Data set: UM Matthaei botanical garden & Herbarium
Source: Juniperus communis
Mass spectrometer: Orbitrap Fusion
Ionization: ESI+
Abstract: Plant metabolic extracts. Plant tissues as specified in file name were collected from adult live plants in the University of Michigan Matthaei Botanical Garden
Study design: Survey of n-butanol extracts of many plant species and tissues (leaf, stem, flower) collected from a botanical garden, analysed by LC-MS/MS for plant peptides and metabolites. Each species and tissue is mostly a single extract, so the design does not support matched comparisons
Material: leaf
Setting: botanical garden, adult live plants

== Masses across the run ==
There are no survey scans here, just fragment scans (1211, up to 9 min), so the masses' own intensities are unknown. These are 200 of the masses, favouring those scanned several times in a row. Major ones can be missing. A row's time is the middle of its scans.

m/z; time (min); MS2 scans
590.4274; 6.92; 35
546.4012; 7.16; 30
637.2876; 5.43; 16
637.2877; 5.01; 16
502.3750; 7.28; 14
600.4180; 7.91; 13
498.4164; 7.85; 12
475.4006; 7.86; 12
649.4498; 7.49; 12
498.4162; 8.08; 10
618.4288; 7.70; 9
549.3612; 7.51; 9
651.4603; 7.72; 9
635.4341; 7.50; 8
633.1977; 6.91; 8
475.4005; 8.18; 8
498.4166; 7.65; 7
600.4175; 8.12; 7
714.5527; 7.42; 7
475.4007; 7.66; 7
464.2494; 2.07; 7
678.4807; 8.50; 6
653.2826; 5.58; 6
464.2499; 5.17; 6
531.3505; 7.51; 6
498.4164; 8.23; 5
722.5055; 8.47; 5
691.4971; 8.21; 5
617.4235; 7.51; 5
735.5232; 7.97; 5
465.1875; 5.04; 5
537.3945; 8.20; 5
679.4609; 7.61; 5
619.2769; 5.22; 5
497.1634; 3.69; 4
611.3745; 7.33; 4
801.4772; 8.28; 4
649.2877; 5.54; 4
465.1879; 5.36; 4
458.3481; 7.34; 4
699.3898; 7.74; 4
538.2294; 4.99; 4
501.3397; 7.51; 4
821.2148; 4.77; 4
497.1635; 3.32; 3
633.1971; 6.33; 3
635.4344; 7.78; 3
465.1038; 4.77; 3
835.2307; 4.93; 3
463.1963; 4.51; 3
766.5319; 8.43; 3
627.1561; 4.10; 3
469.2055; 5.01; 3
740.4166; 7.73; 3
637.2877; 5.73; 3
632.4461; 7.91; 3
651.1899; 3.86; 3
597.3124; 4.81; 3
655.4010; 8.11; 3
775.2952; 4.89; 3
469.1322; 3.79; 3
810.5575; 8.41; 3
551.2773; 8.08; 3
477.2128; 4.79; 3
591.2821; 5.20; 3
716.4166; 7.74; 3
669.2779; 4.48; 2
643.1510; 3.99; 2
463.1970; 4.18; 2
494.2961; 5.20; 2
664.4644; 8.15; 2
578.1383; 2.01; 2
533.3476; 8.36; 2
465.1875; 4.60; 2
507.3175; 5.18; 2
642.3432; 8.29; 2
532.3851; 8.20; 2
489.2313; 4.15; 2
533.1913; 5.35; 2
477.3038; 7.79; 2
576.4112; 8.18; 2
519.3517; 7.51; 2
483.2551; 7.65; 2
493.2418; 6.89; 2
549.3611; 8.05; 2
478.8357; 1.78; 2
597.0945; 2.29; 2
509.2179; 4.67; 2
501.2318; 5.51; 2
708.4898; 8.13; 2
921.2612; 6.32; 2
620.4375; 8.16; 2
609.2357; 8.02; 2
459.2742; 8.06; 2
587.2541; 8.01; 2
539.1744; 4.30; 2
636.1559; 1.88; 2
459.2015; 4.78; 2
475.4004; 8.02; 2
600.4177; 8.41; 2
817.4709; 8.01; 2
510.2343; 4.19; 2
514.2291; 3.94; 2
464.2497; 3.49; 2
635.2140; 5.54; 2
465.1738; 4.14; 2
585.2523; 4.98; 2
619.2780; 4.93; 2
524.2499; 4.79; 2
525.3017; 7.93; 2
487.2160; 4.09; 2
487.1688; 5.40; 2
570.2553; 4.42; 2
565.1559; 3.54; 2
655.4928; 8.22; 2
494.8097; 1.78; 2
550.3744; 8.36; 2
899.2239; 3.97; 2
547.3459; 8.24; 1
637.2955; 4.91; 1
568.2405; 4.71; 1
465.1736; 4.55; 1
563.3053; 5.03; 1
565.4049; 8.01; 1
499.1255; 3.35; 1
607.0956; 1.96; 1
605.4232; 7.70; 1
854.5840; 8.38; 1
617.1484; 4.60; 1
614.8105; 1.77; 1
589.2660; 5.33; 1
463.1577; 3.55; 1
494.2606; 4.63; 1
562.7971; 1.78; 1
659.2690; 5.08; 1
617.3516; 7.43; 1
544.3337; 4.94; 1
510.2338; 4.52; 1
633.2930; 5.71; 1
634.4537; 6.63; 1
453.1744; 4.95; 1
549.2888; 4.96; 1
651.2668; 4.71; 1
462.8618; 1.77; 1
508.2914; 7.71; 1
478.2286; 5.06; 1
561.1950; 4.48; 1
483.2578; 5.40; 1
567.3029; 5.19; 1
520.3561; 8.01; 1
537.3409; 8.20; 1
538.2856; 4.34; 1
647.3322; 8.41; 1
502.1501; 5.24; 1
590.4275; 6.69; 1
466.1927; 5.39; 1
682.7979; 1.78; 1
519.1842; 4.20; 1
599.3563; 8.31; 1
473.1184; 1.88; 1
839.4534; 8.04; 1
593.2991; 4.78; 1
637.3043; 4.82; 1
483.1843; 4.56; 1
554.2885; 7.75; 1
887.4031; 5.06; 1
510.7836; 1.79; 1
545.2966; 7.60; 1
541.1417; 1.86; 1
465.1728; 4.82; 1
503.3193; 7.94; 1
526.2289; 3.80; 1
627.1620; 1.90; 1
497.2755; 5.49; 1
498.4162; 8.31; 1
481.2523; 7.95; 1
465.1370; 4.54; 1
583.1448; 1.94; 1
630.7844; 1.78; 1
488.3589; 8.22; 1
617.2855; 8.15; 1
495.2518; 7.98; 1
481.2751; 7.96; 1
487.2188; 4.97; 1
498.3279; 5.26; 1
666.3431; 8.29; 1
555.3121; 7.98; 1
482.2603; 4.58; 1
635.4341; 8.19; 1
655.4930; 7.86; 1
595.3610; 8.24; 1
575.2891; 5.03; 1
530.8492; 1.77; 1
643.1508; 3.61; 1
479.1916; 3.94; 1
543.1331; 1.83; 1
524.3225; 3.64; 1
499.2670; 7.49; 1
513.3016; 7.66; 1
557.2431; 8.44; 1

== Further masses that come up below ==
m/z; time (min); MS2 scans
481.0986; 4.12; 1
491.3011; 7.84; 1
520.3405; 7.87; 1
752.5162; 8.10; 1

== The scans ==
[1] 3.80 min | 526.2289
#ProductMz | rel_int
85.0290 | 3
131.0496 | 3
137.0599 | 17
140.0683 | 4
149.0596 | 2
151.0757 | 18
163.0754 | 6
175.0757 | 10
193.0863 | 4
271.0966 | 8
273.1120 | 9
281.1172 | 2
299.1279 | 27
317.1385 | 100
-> Tentatively 4,7'-Epoxy-3'-methoxy-4',5,9,9'-lignanetetrol 9'-glucoside, COc1cc(C2Oc3c(O)cc(CCCO)cc3C2COC2OC(CO)C(O)C(O)C2O)ccc1O or a related isomer (C25H32O11, [M+NH4]+).
Possible structures for C25H32O11 [M+NH4]+ (probability):
4,7'-Epoxy-3'-methoxy-4',5,9,9'-lignanetetrol 9'-glucoside, COc1cc(C2Oc3c(O)cc(CCCO)cc3C2COC2OC(CO)C(O)C(O)C2O)ccc1O (0.28)
Massonianoside D, COc1cc(C2Oc3c(O)cc(CCCO)cc3C2CO)ccc1OC1OC(CO)C(O)C(O)C1O (0.04)
none of these (0.68)
Fragment ions:
137.0599: C8H9O2+
151.0757: C9H11O2+
163.0754: C10H11O2+
175.0757: C11H11O2+
271.0966: C16H15O4+
273.1120: C16H17O4+
299.1279: C18H19O4+
317.1385: C18H21O5+

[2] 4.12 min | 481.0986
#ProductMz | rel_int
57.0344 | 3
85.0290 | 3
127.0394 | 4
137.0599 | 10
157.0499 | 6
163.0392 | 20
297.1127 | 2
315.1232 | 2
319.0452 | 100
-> Likely Myricetin-3-O-galactoside, O=c1c(OC2OC(CO)C(O)C(O)C2O)c(-c2cc(O)c(O)c(O)c2)oc2cc(O)cc(O)c12 or a close isomer (C21H20O13, [M+H]+).
Fragment ions:
137.0599: C8H9O2+
157.0499: C7H9O4+
163.0392: C9H7O3+
319.0452: C15H11O8+

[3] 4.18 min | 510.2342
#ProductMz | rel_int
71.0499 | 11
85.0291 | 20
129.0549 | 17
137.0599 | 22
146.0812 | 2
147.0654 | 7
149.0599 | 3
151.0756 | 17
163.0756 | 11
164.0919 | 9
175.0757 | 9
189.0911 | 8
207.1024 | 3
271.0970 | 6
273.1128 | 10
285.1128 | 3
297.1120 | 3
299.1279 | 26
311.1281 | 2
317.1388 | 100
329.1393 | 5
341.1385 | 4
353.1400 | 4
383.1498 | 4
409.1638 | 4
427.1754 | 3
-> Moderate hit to Massonianoside B, COc1cc(C2Oc3c(O)cc(CCCO)cc3C2CO)ccc1OC1OC(C)C(O)C(O)C1O; C25H32O10 as [M+NH4]+. The formula is firmer than the structure. Belongs to Phenylpropanoids and polyketides / 2-arylbenzofuran flavonoids.
Fragment ions:
71.0499: C4H7O+
85.0291: C4H5O2+
129.0549: C6H9O3+
137.0599: C8H9O2+
146.0812: C6H12NO3+
147.0654: C6H11O4+
149.0599: C9H9O2+
151.0756: C9H11O2+
163.0756: C10H11O2+
164.0919: C6H14NO4+
175.0757: C11H11O2+
189.0911: C12H13O2+
271.0970: C16H15O4+
273.1128: C16H17O4+
285.1128: C17H17O4+
299.1279: C18H19O4+
317.1388: C18H21O5+

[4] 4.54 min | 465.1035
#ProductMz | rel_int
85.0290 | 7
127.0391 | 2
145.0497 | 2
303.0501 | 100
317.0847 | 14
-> C21H20O12, seen as [M+H]+. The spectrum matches Hyperoside, O=c1c(OC2OC(CO)C(O)C(O)C2O)c(-c2ccc(O)c(O)c2)oc2cc(O)cc(O)c12 (MSI level 2). The spectrum does not separate it from Isoquercitroside (O=c1c(OC2OC(C(O)CO)C(O)C2O)c(-c2ccc(O)c(O)c2)oc2cc(O)cc(O)c12).
Fragment ions:
85.0290: C4H5O2+
127.0391: C6H7O3+
145.0497: C6H9O4+
303.0501: C15H11O7+

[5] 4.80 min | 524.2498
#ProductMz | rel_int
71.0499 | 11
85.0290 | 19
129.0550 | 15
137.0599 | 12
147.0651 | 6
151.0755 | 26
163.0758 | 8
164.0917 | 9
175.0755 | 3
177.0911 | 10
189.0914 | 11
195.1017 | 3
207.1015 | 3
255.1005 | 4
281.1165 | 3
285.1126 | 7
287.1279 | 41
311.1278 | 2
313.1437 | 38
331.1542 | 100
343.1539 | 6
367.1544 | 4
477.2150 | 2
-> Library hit: Icariside E4; C26H34O10; [M+NH4]+; COc1cc(C2Oc3c(OC)cc(CCCO)cc3C2CO)ccc1OC1OC(C)C(O)C(O)C1O. Isomers are not excluded.
Fragment ions:
71.0499: C4H7O+
85.0290: C4H5O2+
129.0550: C6H9O3+
137.0599: C8H9O2+
147.0651: C6H11O4+
151.0755: C9H11O2+
163.0758: C10H11O2+
164.0917: C6H14NO4+
175.0755: C11H11O2+
177.0911: C11H13O2+
195.1017: C11H15O3+
207.1015: C12H15O3+
287.1279: C17H19O4+
313.1437: C19H21O4+
331.1542: C19H23O5+
343.1539: C20H23O5+

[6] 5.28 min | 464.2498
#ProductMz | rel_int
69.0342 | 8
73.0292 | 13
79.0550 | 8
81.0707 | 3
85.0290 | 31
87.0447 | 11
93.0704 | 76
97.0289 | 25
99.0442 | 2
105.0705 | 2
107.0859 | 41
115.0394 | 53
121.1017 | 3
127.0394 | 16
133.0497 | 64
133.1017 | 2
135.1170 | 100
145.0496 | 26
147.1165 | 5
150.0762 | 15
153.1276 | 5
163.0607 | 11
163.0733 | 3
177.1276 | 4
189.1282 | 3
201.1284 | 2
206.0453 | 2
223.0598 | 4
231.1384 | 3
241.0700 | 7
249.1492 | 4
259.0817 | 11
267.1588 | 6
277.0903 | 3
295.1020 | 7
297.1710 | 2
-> [M+NH4]+ of C21H34O10; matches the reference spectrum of CC1(C)C2CC=C(COC3OC(COC4OCC(O)(CO)C4O)C(O)C(O)C3O)C1C2. The isomer [(1S,5R)-6,6-Dimethylbicyclo[3.1.1]hept-2-en-2-yl]methyl 6-O-alpha-L-arabinopyranosyl-beta-D-glucopyranoside (CC1(C)C2CC=C(COC3OC(COC4OCC(O)C(O)C4O)C(O)C(O)C3O)C1C2) fits about as well.
Fragment ions:
69.0342: C4H5O+
79.0550: C6H7+
85.0290: C4H5O2+
87.0447: C4H7O2+
93.0704: C7H9+
97.0289: C5H5O2+
107.0859: C8H11+
115.0394: C5H7O3+
127.0394: C6H7O3+
133.0497: C5H9O4+
135.1170: C10H15+
145.0496: C6H9O4+
147.1165: C11H15+
150.0762: C5H12NO4+
153.1276: C10H17O+
163.0607: C6H11O5+
177.1276: C12H17O+
241.0700: C11H13O6+
249.1492: C15H21O3+
259.0817: C11H15O7+
267.1588: C15H23O4+
295.1020: C11H19O9+
297.1710: C16H25O5+

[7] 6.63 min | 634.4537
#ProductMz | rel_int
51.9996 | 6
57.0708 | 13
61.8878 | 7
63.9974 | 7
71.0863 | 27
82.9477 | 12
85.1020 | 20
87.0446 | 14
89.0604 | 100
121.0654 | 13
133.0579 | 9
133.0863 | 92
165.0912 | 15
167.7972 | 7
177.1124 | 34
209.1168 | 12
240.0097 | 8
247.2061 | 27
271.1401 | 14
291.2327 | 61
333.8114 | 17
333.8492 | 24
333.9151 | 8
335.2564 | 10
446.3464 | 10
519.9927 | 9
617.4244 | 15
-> Level 3: C33H60O10 | [M+NH4]+ | Nonoxynol-9 or isomer | CCCCCCCCCc1ccc(OCCOCCOCCOCCOCCOCCOCCOCCOCCO)cc1. Belongs to Phenol ethers.
Fragment ions:
57.0708: C4H9+
71.0863: C5H11+
85.1020: C6H13+
87.0446: C4H7O2+
89.0604: C4H9O2+
121.0654: C8H9O+
133.0863: C6H13O3+
165.0912: C10H13O2+
177.1124: C8H17O4+
209.1168: C12H17O3+
247.2061: C17H27O+
291.2327: C19H31O2+
617.4244: C33H61O10+

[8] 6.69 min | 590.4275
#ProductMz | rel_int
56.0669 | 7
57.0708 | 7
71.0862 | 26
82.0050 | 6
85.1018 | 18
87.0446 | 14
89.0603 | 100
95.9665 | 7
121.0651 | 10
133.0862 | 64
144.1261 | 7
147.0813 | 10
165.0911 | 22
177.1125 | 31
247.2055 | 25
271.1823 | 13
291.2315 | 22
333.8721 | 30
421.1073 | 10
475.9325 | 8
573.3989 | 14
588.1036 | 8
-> Tentatively CCCCCCCCCc1ccc(OCCOCCOCCOCCOCCOCCOCCOCCO)cc1 or a related isomer (C31H56O9, [M+NH4]+). Likely class: Phenol ethers.
Possible structures for C31H56O9 [M+NH4]+ (probability):
CCCCCCCCCc1ccc(OCCOCCOCCOCCOCCOCCOCCOCCO)cc1 (0.42)
CCCCCCC(C)(C)c1ccc(OCCOCCOCCOCCOCCOCCOCCOCCO)cc1 (0.07)
CCC(C)CCC(CC)c1ccc(OCCOCCOCCOCCOCCOCCOCCOCCO)cc1 (0.03)
none of these (0.48)
Fragment ions:
57.0708: C4H9+
71.0862: C5H11+
85.1018: C6H13+
87.0446: C4H7O2+
121.0651: C8H9O+
147.0813: C10H11O+
165.0911: C10H13O2+
247.2055: C17H27O+
291.2315: C19H31O2+
573.3989: C31H57O9+

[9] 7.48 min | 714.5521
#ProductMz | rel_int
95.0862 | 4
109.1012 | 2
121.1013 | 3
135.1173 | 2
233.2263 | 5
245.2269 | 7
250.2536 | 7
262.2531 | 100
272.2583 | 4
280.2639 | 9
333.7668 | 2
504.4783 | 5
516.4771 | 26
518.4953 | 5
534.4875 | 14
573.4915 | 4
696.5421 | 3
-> A weak lead: HexCer 34:2;O3, C40H75NO9, [M+H]+.
Fragment ions:
233.2263: C17H29+
245.2269: C18H29+
250.2536: C17H32N+
262.2531: C18H32N+
280.2639: C18H34NO+
504.4783: C33H62NO2+
516.4771: C34H62NO2+
518.4953: C34H64NO2+
534.4875: C34H64NO3+

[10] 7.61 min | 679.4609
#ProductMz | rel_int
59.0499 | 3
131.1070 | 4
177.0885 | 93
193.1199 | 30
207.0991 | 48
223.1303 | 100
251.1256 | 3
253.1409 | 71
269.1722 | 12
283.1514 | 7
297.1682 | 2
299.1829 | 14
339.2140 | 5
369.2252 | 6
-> [M+Na]+ of C33H68O12, probably PPG (11), CC(O)COC(C)COC(C)COC(C)COC(C)COC(C)COC(C)COC(C)COC(C)COC(C)COC(C)CO. This ion alone may not settle the call.
Fragment ions:
269.1722: C13H26NaO4+
299.1829: C14H28NaO5+

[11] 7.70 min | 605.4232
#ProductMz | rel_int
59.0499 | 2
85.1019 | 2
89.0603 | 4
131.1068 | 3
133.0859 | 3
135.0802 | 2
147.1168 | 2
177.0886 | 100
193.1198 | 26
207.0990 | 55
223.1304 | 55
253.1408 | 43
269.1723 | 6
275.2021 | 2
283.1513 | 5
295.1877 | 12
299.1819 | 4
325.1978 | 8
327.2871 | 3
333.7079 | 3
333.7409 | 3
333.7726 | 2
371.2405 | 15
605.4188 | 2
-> Tentatively Polidocanol, CCCCCCCCCCCCOCCOCCOCCOCCOCCOCCOCCOCCOCCO or a related isomer (C30H62O10, [M+Na]+). This ion alone may not settle the call.
Fragment ions:
269.1723: C13H26NaO4+
371.2405: C18H36NaO6+
605.4188: precursor

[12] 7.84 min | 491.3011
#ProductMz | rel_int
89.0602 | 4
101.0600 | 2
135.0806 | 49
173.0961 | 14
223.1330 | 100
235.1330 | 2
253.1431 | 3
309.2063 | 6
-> [M+H]+ of C28H42O7, probably CCCCOCCOCC(O)COc1ccc(C(C)(C)c2ccc(OCC(O)COC)cc2)cc1. Likely class: Benzene and substituted derivatives.
Possible structures for C28H42O7 [M+H]+ (probability):
CCCCOCCOCC(O)COc1ccc(C(C)(C)c2ccc(OCC(O)COC)cc2)cc1 (0.76)
none of these (0.24)
Fragment ions:
135.0806: C9H11O+
173.0961: C12H13O+
223.1330: C13H19O3+
309.2063: C18H29O4+

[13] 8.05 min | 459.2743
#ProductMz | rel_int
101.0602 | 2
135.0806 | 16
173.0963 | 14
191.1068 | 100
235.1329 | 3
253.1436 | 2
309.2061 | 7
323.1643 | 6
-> [M+H]+ of C27H38O6, probably CCCCOCCOCC(O)COc1ccc(C(C)(C)c2ccc(OCC3CO3)cc2)cc1.
Possible structures for C27H38O6 [M+H]+ (probability):
CCCCOCCOCC(O)COc1ccc(C(C)(C)c2ccc(OCC3CO3)cc2)cc1 (0.71)
none of these (0.29)
Fragment ions:
135.0806: C9H11O+
173.0963: C12H13O+
191.1068: C12H15O2+
309.2061: C18H29O4+

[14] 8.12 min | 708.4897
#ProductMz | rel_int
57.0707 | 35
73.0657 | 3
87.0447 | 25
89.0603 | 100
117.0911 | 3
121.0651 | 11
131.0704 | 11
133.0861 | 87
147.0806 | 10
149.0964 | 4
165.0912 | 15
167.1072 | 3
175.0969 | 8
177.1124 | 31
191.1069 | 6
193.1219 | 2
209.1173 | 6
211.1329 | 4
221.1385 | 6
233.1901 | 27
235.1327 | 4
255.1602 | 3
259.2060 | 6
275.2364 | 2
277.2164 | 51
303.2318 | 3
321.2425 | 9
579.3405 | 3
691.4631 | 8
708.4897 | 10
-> Tentatively Octoxynol-11, CC(C)(C)CC(C)(C)c1ccc(OCCOCCOCCOCCOCCOCCOCCOCCOCCOCCOCCO)cc1 (C36H66O12, [M+NH4]+). Likely class: Benzene and substituted derivatives.
Possible structures for C36H66O12 [M+NH4]+ (probability):
Octoxynol-11, CC(C)(C)CC(C)(C)c1ccc(OCCOCCOCCOCCOCCOCCOCCOCCOCCOCCOCCO)cc1 (0.65)
CCCCCCCCc1ccc(OCCOCCOCCOCCOCCOCCOCCOCCOCCOCCOCCO)cc1 (0.03)
none of these (0.32)
Fragment ions:
57.0707: C4H9+
87.0447: C4H7O2+
89.0603: C4H9O2+
121.0651: C8H9O+
131.0704: C6H11O3+
133.0861: C6H13O3+
147.0806: C10H11O+
165.0912: C10H13O2+
175.0969: C8H15O4+
177.1124: C8H17O4+
191.1069: C12H15O2+
209.1173: C12H17O3+
221.1385: C10H21O5+
233.1901: C16H25O+
259.2060: C18H27O+
277.2164: C18H29O2+
321.2425: C20H33O3+
691.4631: C36H67O12+
708.4897: precursor

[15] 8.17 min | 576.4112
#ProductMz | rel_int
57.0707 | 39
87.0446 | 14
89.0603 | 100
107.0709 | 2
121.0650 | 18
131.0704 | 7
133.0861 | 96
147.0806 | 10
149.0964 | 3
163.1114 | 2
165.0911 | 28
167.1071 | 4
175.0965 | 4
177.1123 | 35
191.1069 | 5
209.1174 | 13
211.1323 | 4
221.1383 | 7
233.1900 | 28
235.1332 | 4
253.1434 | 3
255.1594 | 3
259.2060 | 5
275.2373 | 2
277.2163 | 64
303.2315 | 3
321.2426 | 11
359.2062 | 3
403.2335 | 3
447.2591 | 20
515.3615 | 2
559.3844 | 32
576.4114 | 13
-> Tentatively Anapoe-X-114, CC(C)(C)CC(C)(C)c1ccc(OCCOCCOCCOCCOCCOCCOCCOCCO)cc1 (C30H54O9, [M+NH4]+).
Possible structures for C30H54O9 [M+NH4]+ (probability):
Anapoe-X-114, CC(C)(C)CC(C)(C)c1ccc(OCCOCCOCCOCCOCCOCCOCCOCCO)cc1 (0.54)
CCCCCCCCc1ccc(OCCOCCOCCOCCOCCOCCOCCOCCO)cc1 (0.11)
none of these (0.35)
Fragment ions:
57.0707: C4H9+
87.0446: C4H7O2+
89.0603: C4H9O2+
121.0650: C8H9O+
131.0704: C6H11O3+
133.0861: C6H13O3+
147.0806: C10H11O+
165.0911: C10H13O2+
167.1071: C10H15O2+
177.1123: C8H17O4+
191.1069: C12H15O2+
209.1174: C12H17O3+
221.1383: C10H21O5+
233.1900: C16H25O+
235.1332: C14H19O3+
259.2060: C18H27O+
277.2163: C18H29O2+
447.2591: C22H39O9+
559.3844: C30H55O9+
576.4114: precursor

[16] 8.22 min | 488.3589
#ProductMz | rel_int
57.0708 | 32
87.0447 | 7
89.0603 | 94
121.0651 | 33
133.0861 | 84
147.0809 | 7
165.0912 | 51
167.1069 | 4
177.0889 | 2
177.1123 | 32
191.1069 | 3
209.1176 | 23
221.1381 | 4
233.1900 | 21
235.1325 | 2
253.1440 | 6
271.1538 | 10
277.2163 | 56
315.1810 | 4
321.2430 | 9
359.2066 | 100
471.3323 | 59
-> [M+NH4]+ of C26H46O7, probably CC(C)(C)CC(C)(C)c1ccc(OCCOCCOCCOCCOCCOCCO)cc1.
Possible structures for C26H46O7 [M+NH4]+ (probability):
CC(C)(C)CC(C)(C)c1ccc(OCCOCCOCCOCCOCCOCCO)cc1 (0.78)
none of these (0.22)
Fragment ions:
57.0708: C4H9+
87.0447: C4H7O2+
121.0651: C8H9O+
147.0809: C10H11O+
165.0912: C10H13O2+
209.1176: C12H17O3+
233.1900: C16H25O+
253.1440: C14H21O4+
271.1538: C14H23O5+
315.1810: C16H27O6+
359.2066: C18H31O7+
471.3323: C26H47O7+

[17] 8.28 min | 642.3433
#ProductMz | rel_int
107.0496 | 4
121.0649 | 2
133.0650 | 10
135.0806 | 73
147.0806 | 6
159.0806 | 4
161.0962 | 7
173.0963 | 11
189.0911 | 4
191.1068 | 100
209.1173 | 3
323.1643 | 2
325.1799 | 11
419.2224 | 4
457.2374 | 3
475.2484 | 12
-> [M+NH4]+ of C39H44O7, probably CC(C)(c1ccc(OCC(O)COc2ccc(C(C)(C)c3ccc(OCC4CO4)cc3)cc2)cc1)c1ccc(OCC2CO2)cc1. Likely class: Benzene and substituted derivatives.
Possible structures for C39H44O7 [M+NH4]+ (probability):
CC(C)(c1ccc(OCC(O)COc2ccc(C(C)(C)c3ccc(OCC4CO4)cc3)cc2)cc1)c1ccc(OCC2CO2)cc1 (0.70)
none of these (0.30)
Fragment ions:
133.0650: C9H9O+
135.0806: C9H11O+
147.0806: C10H11O+
159.0806: C11H11O+
161.0962: C11H13O+
173.0963: C12H13O+
191.1068: C12H15O2+
325.1799: C21H25O3+
419.2224: C27H31O4+
475.2484: C30H35O5+

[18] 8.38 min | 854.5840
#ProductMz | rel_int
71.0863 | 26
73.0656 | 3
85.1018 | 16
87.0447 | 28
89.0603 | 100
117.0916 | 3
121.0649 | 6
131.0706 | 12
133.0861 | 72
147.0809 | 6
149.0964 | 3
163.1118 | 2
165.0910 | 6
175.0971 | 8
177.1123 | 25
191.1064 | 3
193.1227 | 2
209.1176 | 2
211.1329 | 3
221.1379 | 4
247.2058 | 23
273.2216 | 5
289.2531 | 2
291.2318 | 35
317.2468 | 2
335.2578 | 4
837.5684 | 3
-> Tentatively CCCCCCCCCc1ccc(OCCOCCOCCOCCOCCOCCOCCOCCOCCOCCOCCOCCOCCOCCO)cc1 or a related isomer (C43H80O15, [M+NH4]+). Likely class: Phenol ethers.
Possible structures for C43H80O15 [M+NH4]+ (probability):
CCCCCCCCCc1ccc(OCCOCCOCCOCCOCCOCCOCCOCCOCCOCCOCCOCCOCCOCCO)cc1 (0.33)
CCC(C)CCC(CC)c1ccc(OCCOCCOCCOCCOCCOCCOCCOCCOCCOCCOCCOCCOCCOCCO)cc1 (0.06)
CCCCCCC(C)(C)c1ccc(OCCOCCOCCOCCOCCOCCOCCOCCOCCOCCOCCOCCOCCOCCO)cc1 (0.04)
none of these (0.57)
Fragment ions:
71.0863: C5H11+
85.1018: C6H13+
87.0447: C4H7O2+
89.0603: C4H9O2+
121.0649: C8H9O+
131.0706: C6H11O3+
133.0861: C6H13O3+
147.0809: C10H11O+
165.0910: C10H13O2+
175.0971: C8H15O4+
177.1123: C8H17O4+
247.2058: C17H27O+
273.2216: C19H29O+
291.2318: C19H31O2+
335.2578: C21H35O3+

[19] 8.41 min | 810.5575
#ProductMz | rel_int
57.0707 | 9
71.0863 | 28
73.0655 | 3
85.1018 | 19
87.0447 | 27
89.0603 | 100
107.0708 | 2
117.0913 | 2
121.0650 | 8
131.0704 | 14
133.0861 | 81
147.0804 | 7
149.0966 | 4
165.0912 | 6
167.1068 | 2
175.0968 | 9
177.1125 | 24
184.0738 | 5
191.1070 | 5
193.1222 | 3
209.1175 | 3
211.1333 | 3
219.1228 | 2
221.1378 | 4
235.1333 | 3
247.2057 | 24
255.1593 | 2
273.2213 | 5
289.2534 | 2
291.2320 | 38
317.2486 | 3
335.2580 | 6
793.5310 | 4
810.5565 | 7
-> Tentatively CCCCCCCCCc1ccc(OCCOCCOCCOCCOCCOCCOCCOCCOCCOCCOCCOCCOCCO)cc1 or a related isomer (C41H76O14, [M+NH4]+).
Possible structures for C41H76O14 [M+NH4]+ (probability):
CCCCCCCCCc1ccc(OCCOCCOCCOCCOCCOCCOCCOCCOCCOCCOCCOCCOCCO)cc1 (0.23)
CCCCCCC(C)(C)c1ccc(OCCOCCOCCOCCOCCOCCOCCOCCOCCOCCOCCOCCOCCO)cc1 (0.05)
CCC(C)CCC(CC)c1ccc(OCCOCCOCCOCCOCCOCCOCCOCCOCCOCCOCCOCCOCCO)cc1 (0.05)
CCCCCC(C)(CC)c1ccc(OCCOCCOCCOCCOCCOCCOCCOCCOCCOCCOCCOCCOCCO)cc1 (0.03)
none of these (0.64)
Fragment ions:
57.0707: C4H9+
71.0863: C5H11+
85.1018: C6H13+
87.0447: C4H7O2+
89.0603: C4H9O2+
121.0650: C8H9O+
131.0704: C6H11O3+
133.0861: C6H13O3+
147.0804: C10H11O+
149.0966: C10H13O+
165.0912: C10H13O2+
175.0968: C8H15O4+
177.1125: C8H17O4+
191.1070: C12H15O2+
247.2057: C17H27O+
273.2213: C19H29O+
291.2320: C19H31O2+
335.2580: C21H35O3+
810.5565: precursor

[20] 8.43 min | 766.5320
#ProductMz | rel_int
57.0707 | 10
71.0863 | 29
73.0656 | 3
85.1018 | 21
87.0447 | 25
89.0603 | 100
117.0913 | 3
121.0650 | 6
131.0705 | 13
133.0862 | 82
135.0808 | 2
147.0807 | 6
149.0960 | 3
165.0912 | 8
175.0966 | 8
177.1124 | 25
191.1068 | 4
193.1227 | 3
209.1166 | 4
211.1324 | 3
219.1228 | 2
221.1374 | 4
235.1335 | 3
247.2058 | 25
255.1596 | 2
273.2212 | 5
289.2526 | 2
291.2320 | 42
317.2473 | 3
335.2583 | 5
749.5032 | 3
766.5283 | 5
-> Tentatively CCCCCCCCCc1ccc(OCCOCCOCCOCCOCCOCCOCCOCCOCCOCCOCCOCCO)cc1 or a related isomer (C39H72O13, [M+NH4]+).
Possible structures for C39H72O13 [M+NH4]+ (probability):
CCCCCCCCCc1ccc(OCCOCCOCCOCCOCCOCCOCCOCCOCCOCCOCCOCCO)cc1 (0.33)
CCCCCCC(C)(C)c1ccc(OCCOCCOCCOCCOCCOCCOCCOCCOCCOCCOCCOCCO)cc1 (0.04)
none of these (0.63)
Fragment ions:
57.0707: C4H9+
71.0863: C5H11+
85.1018: C6H13+
87.0447: C4H7O2+
89.0603: C4H9O2+
121.0650: C8H9O+
131.0705: C6H11O3+
133.0862: C6H13O3+
147.0807: C10H11O+
165.0912: C10H13O2+
175.0966: C8H15O4+
177.1124: C8H17O4+
209.1166: C12H17O3+
221.1374: C10H21O5+
247.2058: C17H27O+
273.2212: C19H29O+
291.2320: C19H31O2+
335.2583: C21H35O3+
766.5283: precursor

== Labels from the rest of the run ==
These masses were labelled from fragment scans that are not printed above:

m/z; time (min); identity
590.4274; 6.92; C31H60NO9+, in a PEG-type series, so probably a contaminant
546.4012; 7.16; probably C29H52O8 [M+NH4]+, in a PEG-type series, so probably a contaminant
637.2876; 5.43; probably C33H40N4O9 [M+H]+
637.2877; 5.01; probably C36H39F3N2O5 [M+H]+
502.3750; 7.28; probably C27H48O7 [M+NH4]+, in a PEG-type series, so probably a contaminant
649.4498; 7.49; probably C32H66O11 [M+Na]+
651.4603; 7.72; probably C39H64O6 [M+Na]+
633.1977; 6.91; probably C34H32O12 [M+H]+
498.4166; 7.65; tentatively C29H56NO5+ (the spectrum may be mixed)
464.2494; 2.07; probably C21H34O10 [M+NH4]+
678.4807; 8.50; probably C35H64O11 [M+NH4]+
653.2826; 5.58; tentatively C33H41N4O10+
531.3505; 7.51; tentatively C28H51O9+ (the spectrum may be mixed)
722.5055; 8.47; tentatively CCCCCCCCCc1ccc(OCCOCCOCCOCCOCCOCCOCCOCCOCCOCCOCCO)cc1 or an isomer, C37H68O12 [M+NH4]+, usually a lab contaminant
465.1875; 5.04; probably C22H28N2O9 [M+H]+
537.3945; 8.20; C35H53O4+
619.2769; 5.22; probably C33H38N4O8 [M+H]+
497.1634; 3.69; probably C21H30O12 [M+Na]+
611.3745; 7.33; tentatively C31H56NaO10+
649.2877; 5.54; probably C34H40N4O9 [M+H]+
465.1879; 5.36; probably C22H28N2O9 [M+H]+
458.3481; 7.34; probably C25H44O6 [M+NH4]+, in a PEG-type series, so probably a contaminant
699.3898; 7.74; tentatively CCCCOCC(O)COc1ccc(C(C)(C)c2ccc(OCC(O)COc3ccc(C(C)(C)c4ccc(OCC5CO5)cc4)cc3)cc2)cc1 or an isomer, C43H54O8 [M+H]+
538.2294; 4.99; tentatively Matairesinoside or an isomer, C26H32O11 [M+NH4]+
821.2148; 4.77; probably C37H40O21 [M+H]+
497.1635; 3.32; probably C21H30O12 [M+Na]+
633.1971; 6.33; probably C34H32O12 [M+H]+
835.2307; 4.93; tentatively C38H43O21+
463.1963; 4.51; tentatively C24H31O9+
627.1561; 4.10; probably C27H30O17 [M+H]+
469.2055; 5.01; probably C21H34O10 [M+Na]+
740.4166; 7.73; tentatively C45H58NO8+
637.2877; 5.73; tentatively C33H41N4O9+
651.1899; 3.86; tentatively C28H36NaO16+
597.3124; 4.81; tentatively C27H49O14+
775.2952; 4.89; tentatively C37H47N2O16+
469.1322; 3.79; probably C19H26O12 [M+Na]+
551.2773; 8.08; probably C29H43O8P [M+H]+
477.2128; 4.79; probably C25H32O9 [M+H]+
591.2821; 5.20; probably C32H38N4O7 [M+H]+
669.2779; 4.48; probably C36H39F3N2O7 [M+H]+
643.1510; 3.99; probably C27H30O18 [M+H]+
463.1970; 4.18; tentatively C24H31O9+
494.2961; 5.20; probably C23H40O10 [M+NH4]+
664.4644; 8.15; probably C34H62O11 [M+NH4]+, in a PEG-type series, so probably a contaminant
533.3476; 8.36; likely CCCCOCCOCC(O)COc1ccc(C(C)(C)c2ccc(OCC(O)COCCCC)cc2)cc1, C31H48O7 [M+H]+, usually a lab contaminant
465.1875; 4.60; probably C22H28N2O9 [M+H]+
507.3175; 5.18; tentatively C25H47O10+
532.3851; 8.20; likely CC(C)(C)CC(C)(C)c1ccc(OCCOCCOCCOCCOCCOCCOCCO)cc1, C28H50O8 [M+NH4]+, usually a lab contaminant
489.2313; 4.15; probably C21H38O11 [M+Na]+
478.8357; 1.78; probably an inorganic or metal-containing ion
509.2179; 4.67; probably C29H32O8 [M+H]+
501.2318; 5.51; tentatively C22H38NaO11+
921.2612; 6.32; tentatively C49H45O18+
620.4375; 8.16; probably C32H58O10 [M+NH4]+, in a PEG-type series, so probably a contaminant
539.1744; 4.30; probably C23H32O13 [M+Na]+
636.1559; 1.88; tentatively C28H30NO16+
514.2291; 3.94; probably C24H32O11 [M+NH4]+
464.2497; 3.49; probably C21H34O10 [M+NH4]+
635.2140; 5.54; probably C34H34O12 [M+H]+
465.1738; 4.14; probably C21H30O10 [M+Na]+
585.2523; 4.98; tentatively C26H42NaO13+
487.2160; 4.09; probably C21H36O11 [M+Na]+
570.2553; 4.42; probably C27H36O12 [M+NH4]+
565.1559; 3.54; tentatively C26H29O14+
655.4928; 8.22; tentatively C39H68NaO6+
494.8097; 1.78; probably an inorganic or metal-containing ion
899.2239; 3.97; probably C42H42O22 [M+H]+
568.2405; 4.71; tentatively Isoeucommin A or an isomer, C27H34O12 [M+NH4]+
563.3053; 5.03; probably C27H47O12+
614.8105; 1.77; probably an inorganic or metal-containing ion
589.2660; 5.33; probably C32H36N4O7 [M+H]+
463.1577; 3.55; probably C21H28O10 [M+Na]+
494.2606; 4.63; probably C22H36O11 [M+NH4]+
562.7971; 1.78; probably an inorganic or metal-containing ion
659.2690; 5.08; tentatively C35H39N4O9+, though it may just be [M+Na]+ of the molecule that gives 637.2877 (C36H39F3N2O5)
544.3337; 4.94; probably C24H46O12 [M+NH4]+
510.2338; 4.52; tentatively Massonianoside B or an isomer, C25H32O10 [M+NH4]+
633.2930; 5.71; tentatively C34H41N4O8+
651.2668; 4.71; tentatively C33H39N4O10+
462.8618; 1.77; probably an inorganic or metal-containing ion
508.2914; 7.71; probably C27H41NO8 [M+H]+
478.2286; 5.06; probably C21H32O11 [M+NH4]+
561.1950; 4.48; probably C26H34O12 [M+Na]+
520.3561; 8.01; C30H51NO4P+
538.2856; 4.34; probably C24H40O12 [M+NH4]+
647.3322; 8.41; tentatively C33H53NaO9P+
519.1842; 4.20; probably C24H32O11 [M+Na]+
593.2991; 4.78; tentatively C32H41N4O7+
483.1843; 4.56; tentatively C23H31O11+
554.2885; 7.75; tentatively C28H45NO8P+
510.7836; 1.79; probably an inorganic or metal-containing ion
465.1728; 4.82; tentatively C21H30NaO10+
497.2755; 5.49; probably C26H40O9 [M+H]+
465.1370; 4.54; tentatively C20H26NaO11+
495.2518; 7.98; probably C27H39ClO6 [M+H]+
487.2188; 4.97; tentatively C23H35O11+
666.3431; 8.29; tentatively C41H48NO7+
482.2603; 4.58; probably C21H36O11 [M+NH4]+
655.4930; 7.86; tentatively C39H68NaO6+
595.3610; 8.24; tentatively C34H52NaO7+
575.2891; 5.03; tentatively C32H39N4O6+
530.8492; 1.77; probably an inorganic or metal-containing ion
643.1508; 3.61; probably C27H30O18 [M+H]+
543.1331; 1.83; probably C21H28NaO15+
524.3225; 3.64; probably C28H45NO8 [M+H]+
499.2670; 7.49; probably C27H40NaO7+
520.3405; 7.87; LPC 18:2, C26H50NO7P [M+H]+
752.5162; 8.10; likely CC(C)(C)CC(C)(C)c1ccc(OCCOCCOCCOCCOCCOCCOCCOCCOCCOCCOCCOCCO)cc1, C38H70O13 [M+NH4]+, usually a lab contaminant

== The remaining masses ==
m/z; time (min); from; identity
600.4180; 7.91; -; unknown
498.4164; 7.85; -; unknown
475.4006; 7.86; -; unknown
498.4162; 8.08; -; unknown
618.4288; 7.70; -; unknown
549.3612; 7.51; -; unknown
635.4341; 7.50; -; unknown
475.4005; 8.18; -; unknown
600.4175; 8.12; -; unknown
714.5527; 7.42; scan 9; tentatively HexCer 34:2;O3, C40H75NO9 [M+H]+
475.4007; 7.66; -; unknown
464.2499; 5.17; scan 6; putatively CC1(C)C2CC=C(COC3OC(COC4OCC(O)(CO)C4O)C(O)C(O)C3O)C1C2 or an isomer, C21H34O10 [M+NH4]+
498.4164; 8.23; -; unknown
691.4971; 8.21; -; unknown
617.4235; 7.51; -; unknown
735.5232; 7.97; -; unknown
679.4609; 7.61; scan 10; likely PPG (11), C33H68O12 [M+Na]+, usually a lab contaminant
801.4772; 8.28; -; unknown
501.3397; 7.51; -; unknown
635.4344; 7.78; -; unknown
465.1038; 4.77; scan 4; putatively Hyperoside or an isomer, C21H20O12 [M+H]+
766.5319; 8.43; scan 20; tentatively CCCCCCCCCc1ccc(OCCOCCOCCOCCOCCOCCOCCOCCOCCOCCOCCOCCO)cc1 or an isomer, C39H72O13 [M+NH4]+, usually a lab contaminant
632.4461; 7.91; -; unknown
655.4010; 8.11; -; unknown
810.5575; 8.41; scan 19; tentatively CCCCCCCCCc1ccc(OCCOCCOCCOCCOCCOCCOCCOCCOCCOCCOCCOCCOCCO)cc1 or an isomer, C41H76O14 [M+NH4]+, usually a lab contaminant
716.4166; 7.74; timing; probably [M+NH4]+ of the molecule that gives 699.3898 (C43H54O8)
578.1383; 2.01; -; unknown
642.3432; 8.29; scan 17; likely CC(C)(c1ccc(OCC(O)COc2ccc(C(C)(C)c3ccc(OCC4CO4)cc3)cc2)cc1)c1ccc(OCC2CO2)cc1, C39H44O7 [M+NH4]+, usually a lab contaminant
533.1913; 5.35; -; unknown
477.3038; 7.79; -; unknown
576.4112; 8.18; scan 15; tentatively Anapoe-X-114, C30H54O9 [M+NH4]+, usually a lab contaminant
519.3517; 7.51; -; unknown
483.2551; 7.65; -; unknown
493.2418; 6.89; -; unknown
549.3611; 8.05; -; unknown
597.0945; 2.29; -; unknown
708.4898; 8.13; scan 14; tentatively Octoxynol-11, C36H66O12 [M+NH4]+, usually a lab contaminant
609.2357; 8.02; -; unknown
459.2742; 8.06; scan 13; likely CCCCOCCOCC(O)COc1ccc(C(C)(C)c2ccc(OCC3CO3)cc2)cc1, C27H38O6 [M+H]+, usually a lab contaminant
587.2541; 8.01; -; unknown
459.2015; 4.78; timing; probably [M+H-H2O]+ of the molecule that gives 477.2128 (C25H32O9)
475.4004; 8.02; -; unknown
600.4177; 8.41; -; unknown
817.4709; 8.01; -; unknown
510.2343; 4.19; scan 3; tentatively Massonianoside B or an isomer, C25H32O10 [M+NH4]+
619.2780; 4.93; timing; probably [M+H-H2O]+ of the molecule that gives 637.2877 (C36H39F3N2O5)
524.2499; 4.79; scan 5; putatively Icariside E4 or an isomer, C26H34O10 [M+NH4]+
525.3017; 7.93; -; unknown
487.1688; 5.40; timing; probably [M+Na]+ of the molecule that gives 465.1879 (C22H28N2O9)
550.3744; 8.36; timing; probably [M+NH4]+ of the molecule that gives 533.3476 (C31H48O7), usually a lab contaminant
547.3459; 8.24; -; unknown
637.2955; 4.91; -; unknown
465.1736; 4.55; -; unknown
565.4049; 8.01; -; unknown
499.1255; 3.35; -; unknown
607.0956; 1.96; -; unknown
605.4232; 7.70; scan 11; tentatively Polidocanol or an isomer, C30H62O10 [M+Na]+, usually a lab contaminant
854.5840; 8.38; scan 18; tentatively CCCCCCCCCc1ccc(OCCOCCOCCOCCOCCOCCOCCOCCOCCOCCOCCOCCOCCOCCO)cc1 or an isomer, C43H80O15 [M+NH4]+, usually a lab contaminant
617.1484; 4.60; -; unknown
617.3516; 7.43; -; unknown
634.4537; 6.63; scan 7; tentatively Nonoxynol-9 or an isomer, C33H60O10 [M+NH4]+, usually a lab contaminant
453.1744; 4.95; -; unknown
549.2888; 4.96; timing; probably [M+Na]+ of the molecule that gives 544.3337 (C24H46O12)
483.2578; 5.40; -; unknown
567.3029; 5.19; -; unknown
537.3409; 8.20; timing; probably [M+Na]+ of the molecule that gives 532.3851 (C28H50O8), usually a lab contaminant
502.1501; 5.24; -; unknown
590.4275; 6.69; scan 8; tentatively CCCCCCCCCc1ccc(OCCOCCOCCOCCOCCOCCOCCOCCO)cc1 or an isomer, C31H56O9 [M+NH4]+, usually a lab contaminant
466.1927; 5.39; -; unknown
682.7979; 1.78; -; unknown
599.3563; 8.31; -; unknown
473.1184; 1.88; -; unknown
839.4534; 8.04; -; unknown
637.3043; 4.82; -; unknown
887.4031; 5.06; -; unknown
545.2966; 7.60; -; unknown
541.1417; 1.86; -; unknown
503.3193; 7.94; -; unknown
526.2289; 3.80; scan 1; tentatively 4,7'-Epoxy-3'-methoxy-4',5,9,9'-lignanetetrol 9'-glucoside or an isomer, C25H32O11 [M+NH4]+
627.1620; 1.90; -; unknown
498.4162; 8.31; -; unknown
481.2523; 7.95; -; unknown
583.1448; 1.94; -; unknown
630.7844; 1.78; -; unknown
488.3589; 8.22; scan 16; likely CC(C)(C)CC(C)(C)c1ccc(OCCOCCOCCOCCOCCOCCO)cc1, C26H46O7 [M+NH4]+, usually a lab contaminant
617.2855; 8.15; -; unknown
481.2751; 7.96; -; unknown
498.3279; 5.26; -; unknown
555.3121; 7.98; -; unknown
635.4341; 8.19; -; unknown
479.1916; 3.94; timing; probably [M+H-H2O]+ of the molecule that gives 514.2291 (C24H32O11)
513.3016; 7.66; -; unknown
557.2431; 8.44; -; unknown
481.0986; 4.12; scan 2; likely Myricetin-3-O-galactoside or an isomer, C21H20O13 [M+H]+
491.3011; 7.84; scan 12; likely CCCCOCCOCC(O)COc1ccc(C(C)(C)c2ccc(OCC(O)COC)cc2)cc1, C28H42O7 [M+H]+

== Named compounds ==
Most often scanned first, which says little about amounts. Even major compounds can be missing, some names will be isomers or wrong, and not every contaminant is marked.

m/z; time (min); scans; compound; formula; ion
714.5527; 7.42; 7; tentatively HexCer 34:2;O3; C40H75NO9; [M+H]+
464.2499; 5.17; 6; putatively CC1(C)C2CC=C(COC3OC(COC4OCC(O)(CO)C4O)C(O)C(O)C3O)C1C2 or an isomer; C21H34O10; [M+NH4]+
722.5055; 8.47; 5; tentatively CCCCCCCCCc1ccc(OCCOCCOCCOCCOCCOCCOCCOCCOCCOCCOCCO)cc1 or an isomer, usually a lab contaminant; C37H68O12; [M+NH4]+
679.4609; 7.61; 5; likely PPG (11), usually a lab contaminant; C33H68O12; [M+Na]+
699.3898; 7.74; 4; tentatively CCCCOCC(O)COc1ccc(C(C)(C)c2ccc(OCC(O)COc3ccc(C(C)(C)c4ccc(OCC5CO5)cc4)cc3)cc2)cc1 or an isomer; C43H54O8; [M+H]+
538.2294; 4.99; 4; tentatively Matairesinoside or an isomer; C26H32O11; [M+NH4]+
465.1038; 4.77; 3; putatively Hyperoside or an isomer; C21H20O12; [M+H]+
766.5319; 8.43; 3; tentatively CCCCCCCCCc1ccc(OCCOCCOCCOCCOCCOCCOCCOCCOCCOCCOCCOCCO)cc1 or an isomer, usually a lab contaminant; C39H72O13; [M+NH4]+
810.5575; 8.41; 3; tentatively CCCCCCCCCc1ccc(OCCOCCOCCOCCOCCOCCOCCOCCOCCOCCOCCOCCOCCO)cc1 or an isomer, usually a lab contaminant; C41H76O14; [M+NH4]+
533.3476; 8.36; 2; likely CCCCOCCOCC(O)COc1ccc(C(C)(C)c2ccc(OCC(O)COCCCC)cc2)cc1, usually a lab contaminant; C31H48O7; [M+H]+
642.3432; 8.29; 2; likely CC(C)(c1ccc(OCC(O)COc2ccc(C(C)(C)c3ccc(OCC4CO4)cc3)cc2)cc1)c1ccc(OCC2CO2)cc1, usually a lab contaminant; C39H44O7; [M+NH4]+
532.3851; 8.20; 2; likely CC(C)(C)CC(C)(C)c1ccc(OCCOCCOCCOCCOCCOCCOCCO)cc1, usually a lab contaminant; C28H50O8; [M+NH4]+
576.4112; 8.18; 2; tentatively Anapoe-X-114, usually a lab contaminant; C30H54O9; [M+NH4]+
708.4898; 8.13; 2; tentatively Octoxynol-11, usually a lab contaminant; C36H66O12; [M+NH4]+
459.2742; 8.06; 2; likely CCCCOCCOCC(O)COc1ccc(C(C)(C)c2ccc(OCC3CO3)cc2)cc1, usually a lab contaminant; C27H38O6; [M+H]+
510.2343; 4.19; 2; tentatively Massonianoside B or an isomer; C25H32O10; [M+NH4]+
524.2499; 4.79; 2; putatively Icariside E4 or an isomer; C26H34O10; [M+NH4]+
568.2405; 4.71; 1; tentatively Isoeucommin A or an isomer; C27H34O12; [M+NH4]+
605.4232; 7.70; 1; tentatively Polidocanol or an isomer, usually a lab contaminant; C30H62O10; [M+Na]+
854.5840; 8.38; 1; tentatively CCCCCCCCCc1ccc(OCCOCCOCCOCCOCCOCCOCCOCCOCCOCCOCCOCCOCCOCCO)cc1 or an isomer, usually a lab contaminant; C43H80O15; [M+NH4]+
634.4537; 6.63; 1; tentatively Nonoxynol-9 or an isomer, usually a lab contaminant; C33H60O10; [M+NH4]+
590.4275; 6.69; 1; tentatively CCCCCCCCCc1ccc(OCCOCCOCCOCCOCCOCCOCCOCCO)cc1 or an isomer, usually a lab contaminant; C31H56O9; [M+NH4]+
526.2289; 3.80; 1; tentatively 4,7'-Epoxy-3'-methoxy-4',5,9,9'-lignanetetrol 9'-glucoside or an isomer; C25H32O11; [M+NH4]+
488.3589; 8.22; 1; likely CC(C)(C)CC(C)(C)c1ccc(OCCOCCOCCOCCOCCOCCO)cc1, usually a lab contaminant; C26H46O7; [M+NH4]+
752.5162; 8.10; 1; likely CC(C)(C)CC(C)(C)c1ccc(OCCOCCOCCOCCOCCOCCOCCOCCOCCOCCOCCOCCO)cc1, usually a lab contaminant; C38H70O13; [M+NH4]+
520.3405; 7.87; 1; LPC 18:2; C26H50NO7P; [M+H]+
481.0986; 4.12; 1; likely Myricetin-3-O-galactoside or an isomer; C21H20O13; [M+H]+
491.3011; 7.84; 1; likely CCCCOCCOCC(O)COc1ccc(C(C)(C)c2ccc(OCC(O)COC)cc2)cc1; C28H42O7; [M+H]+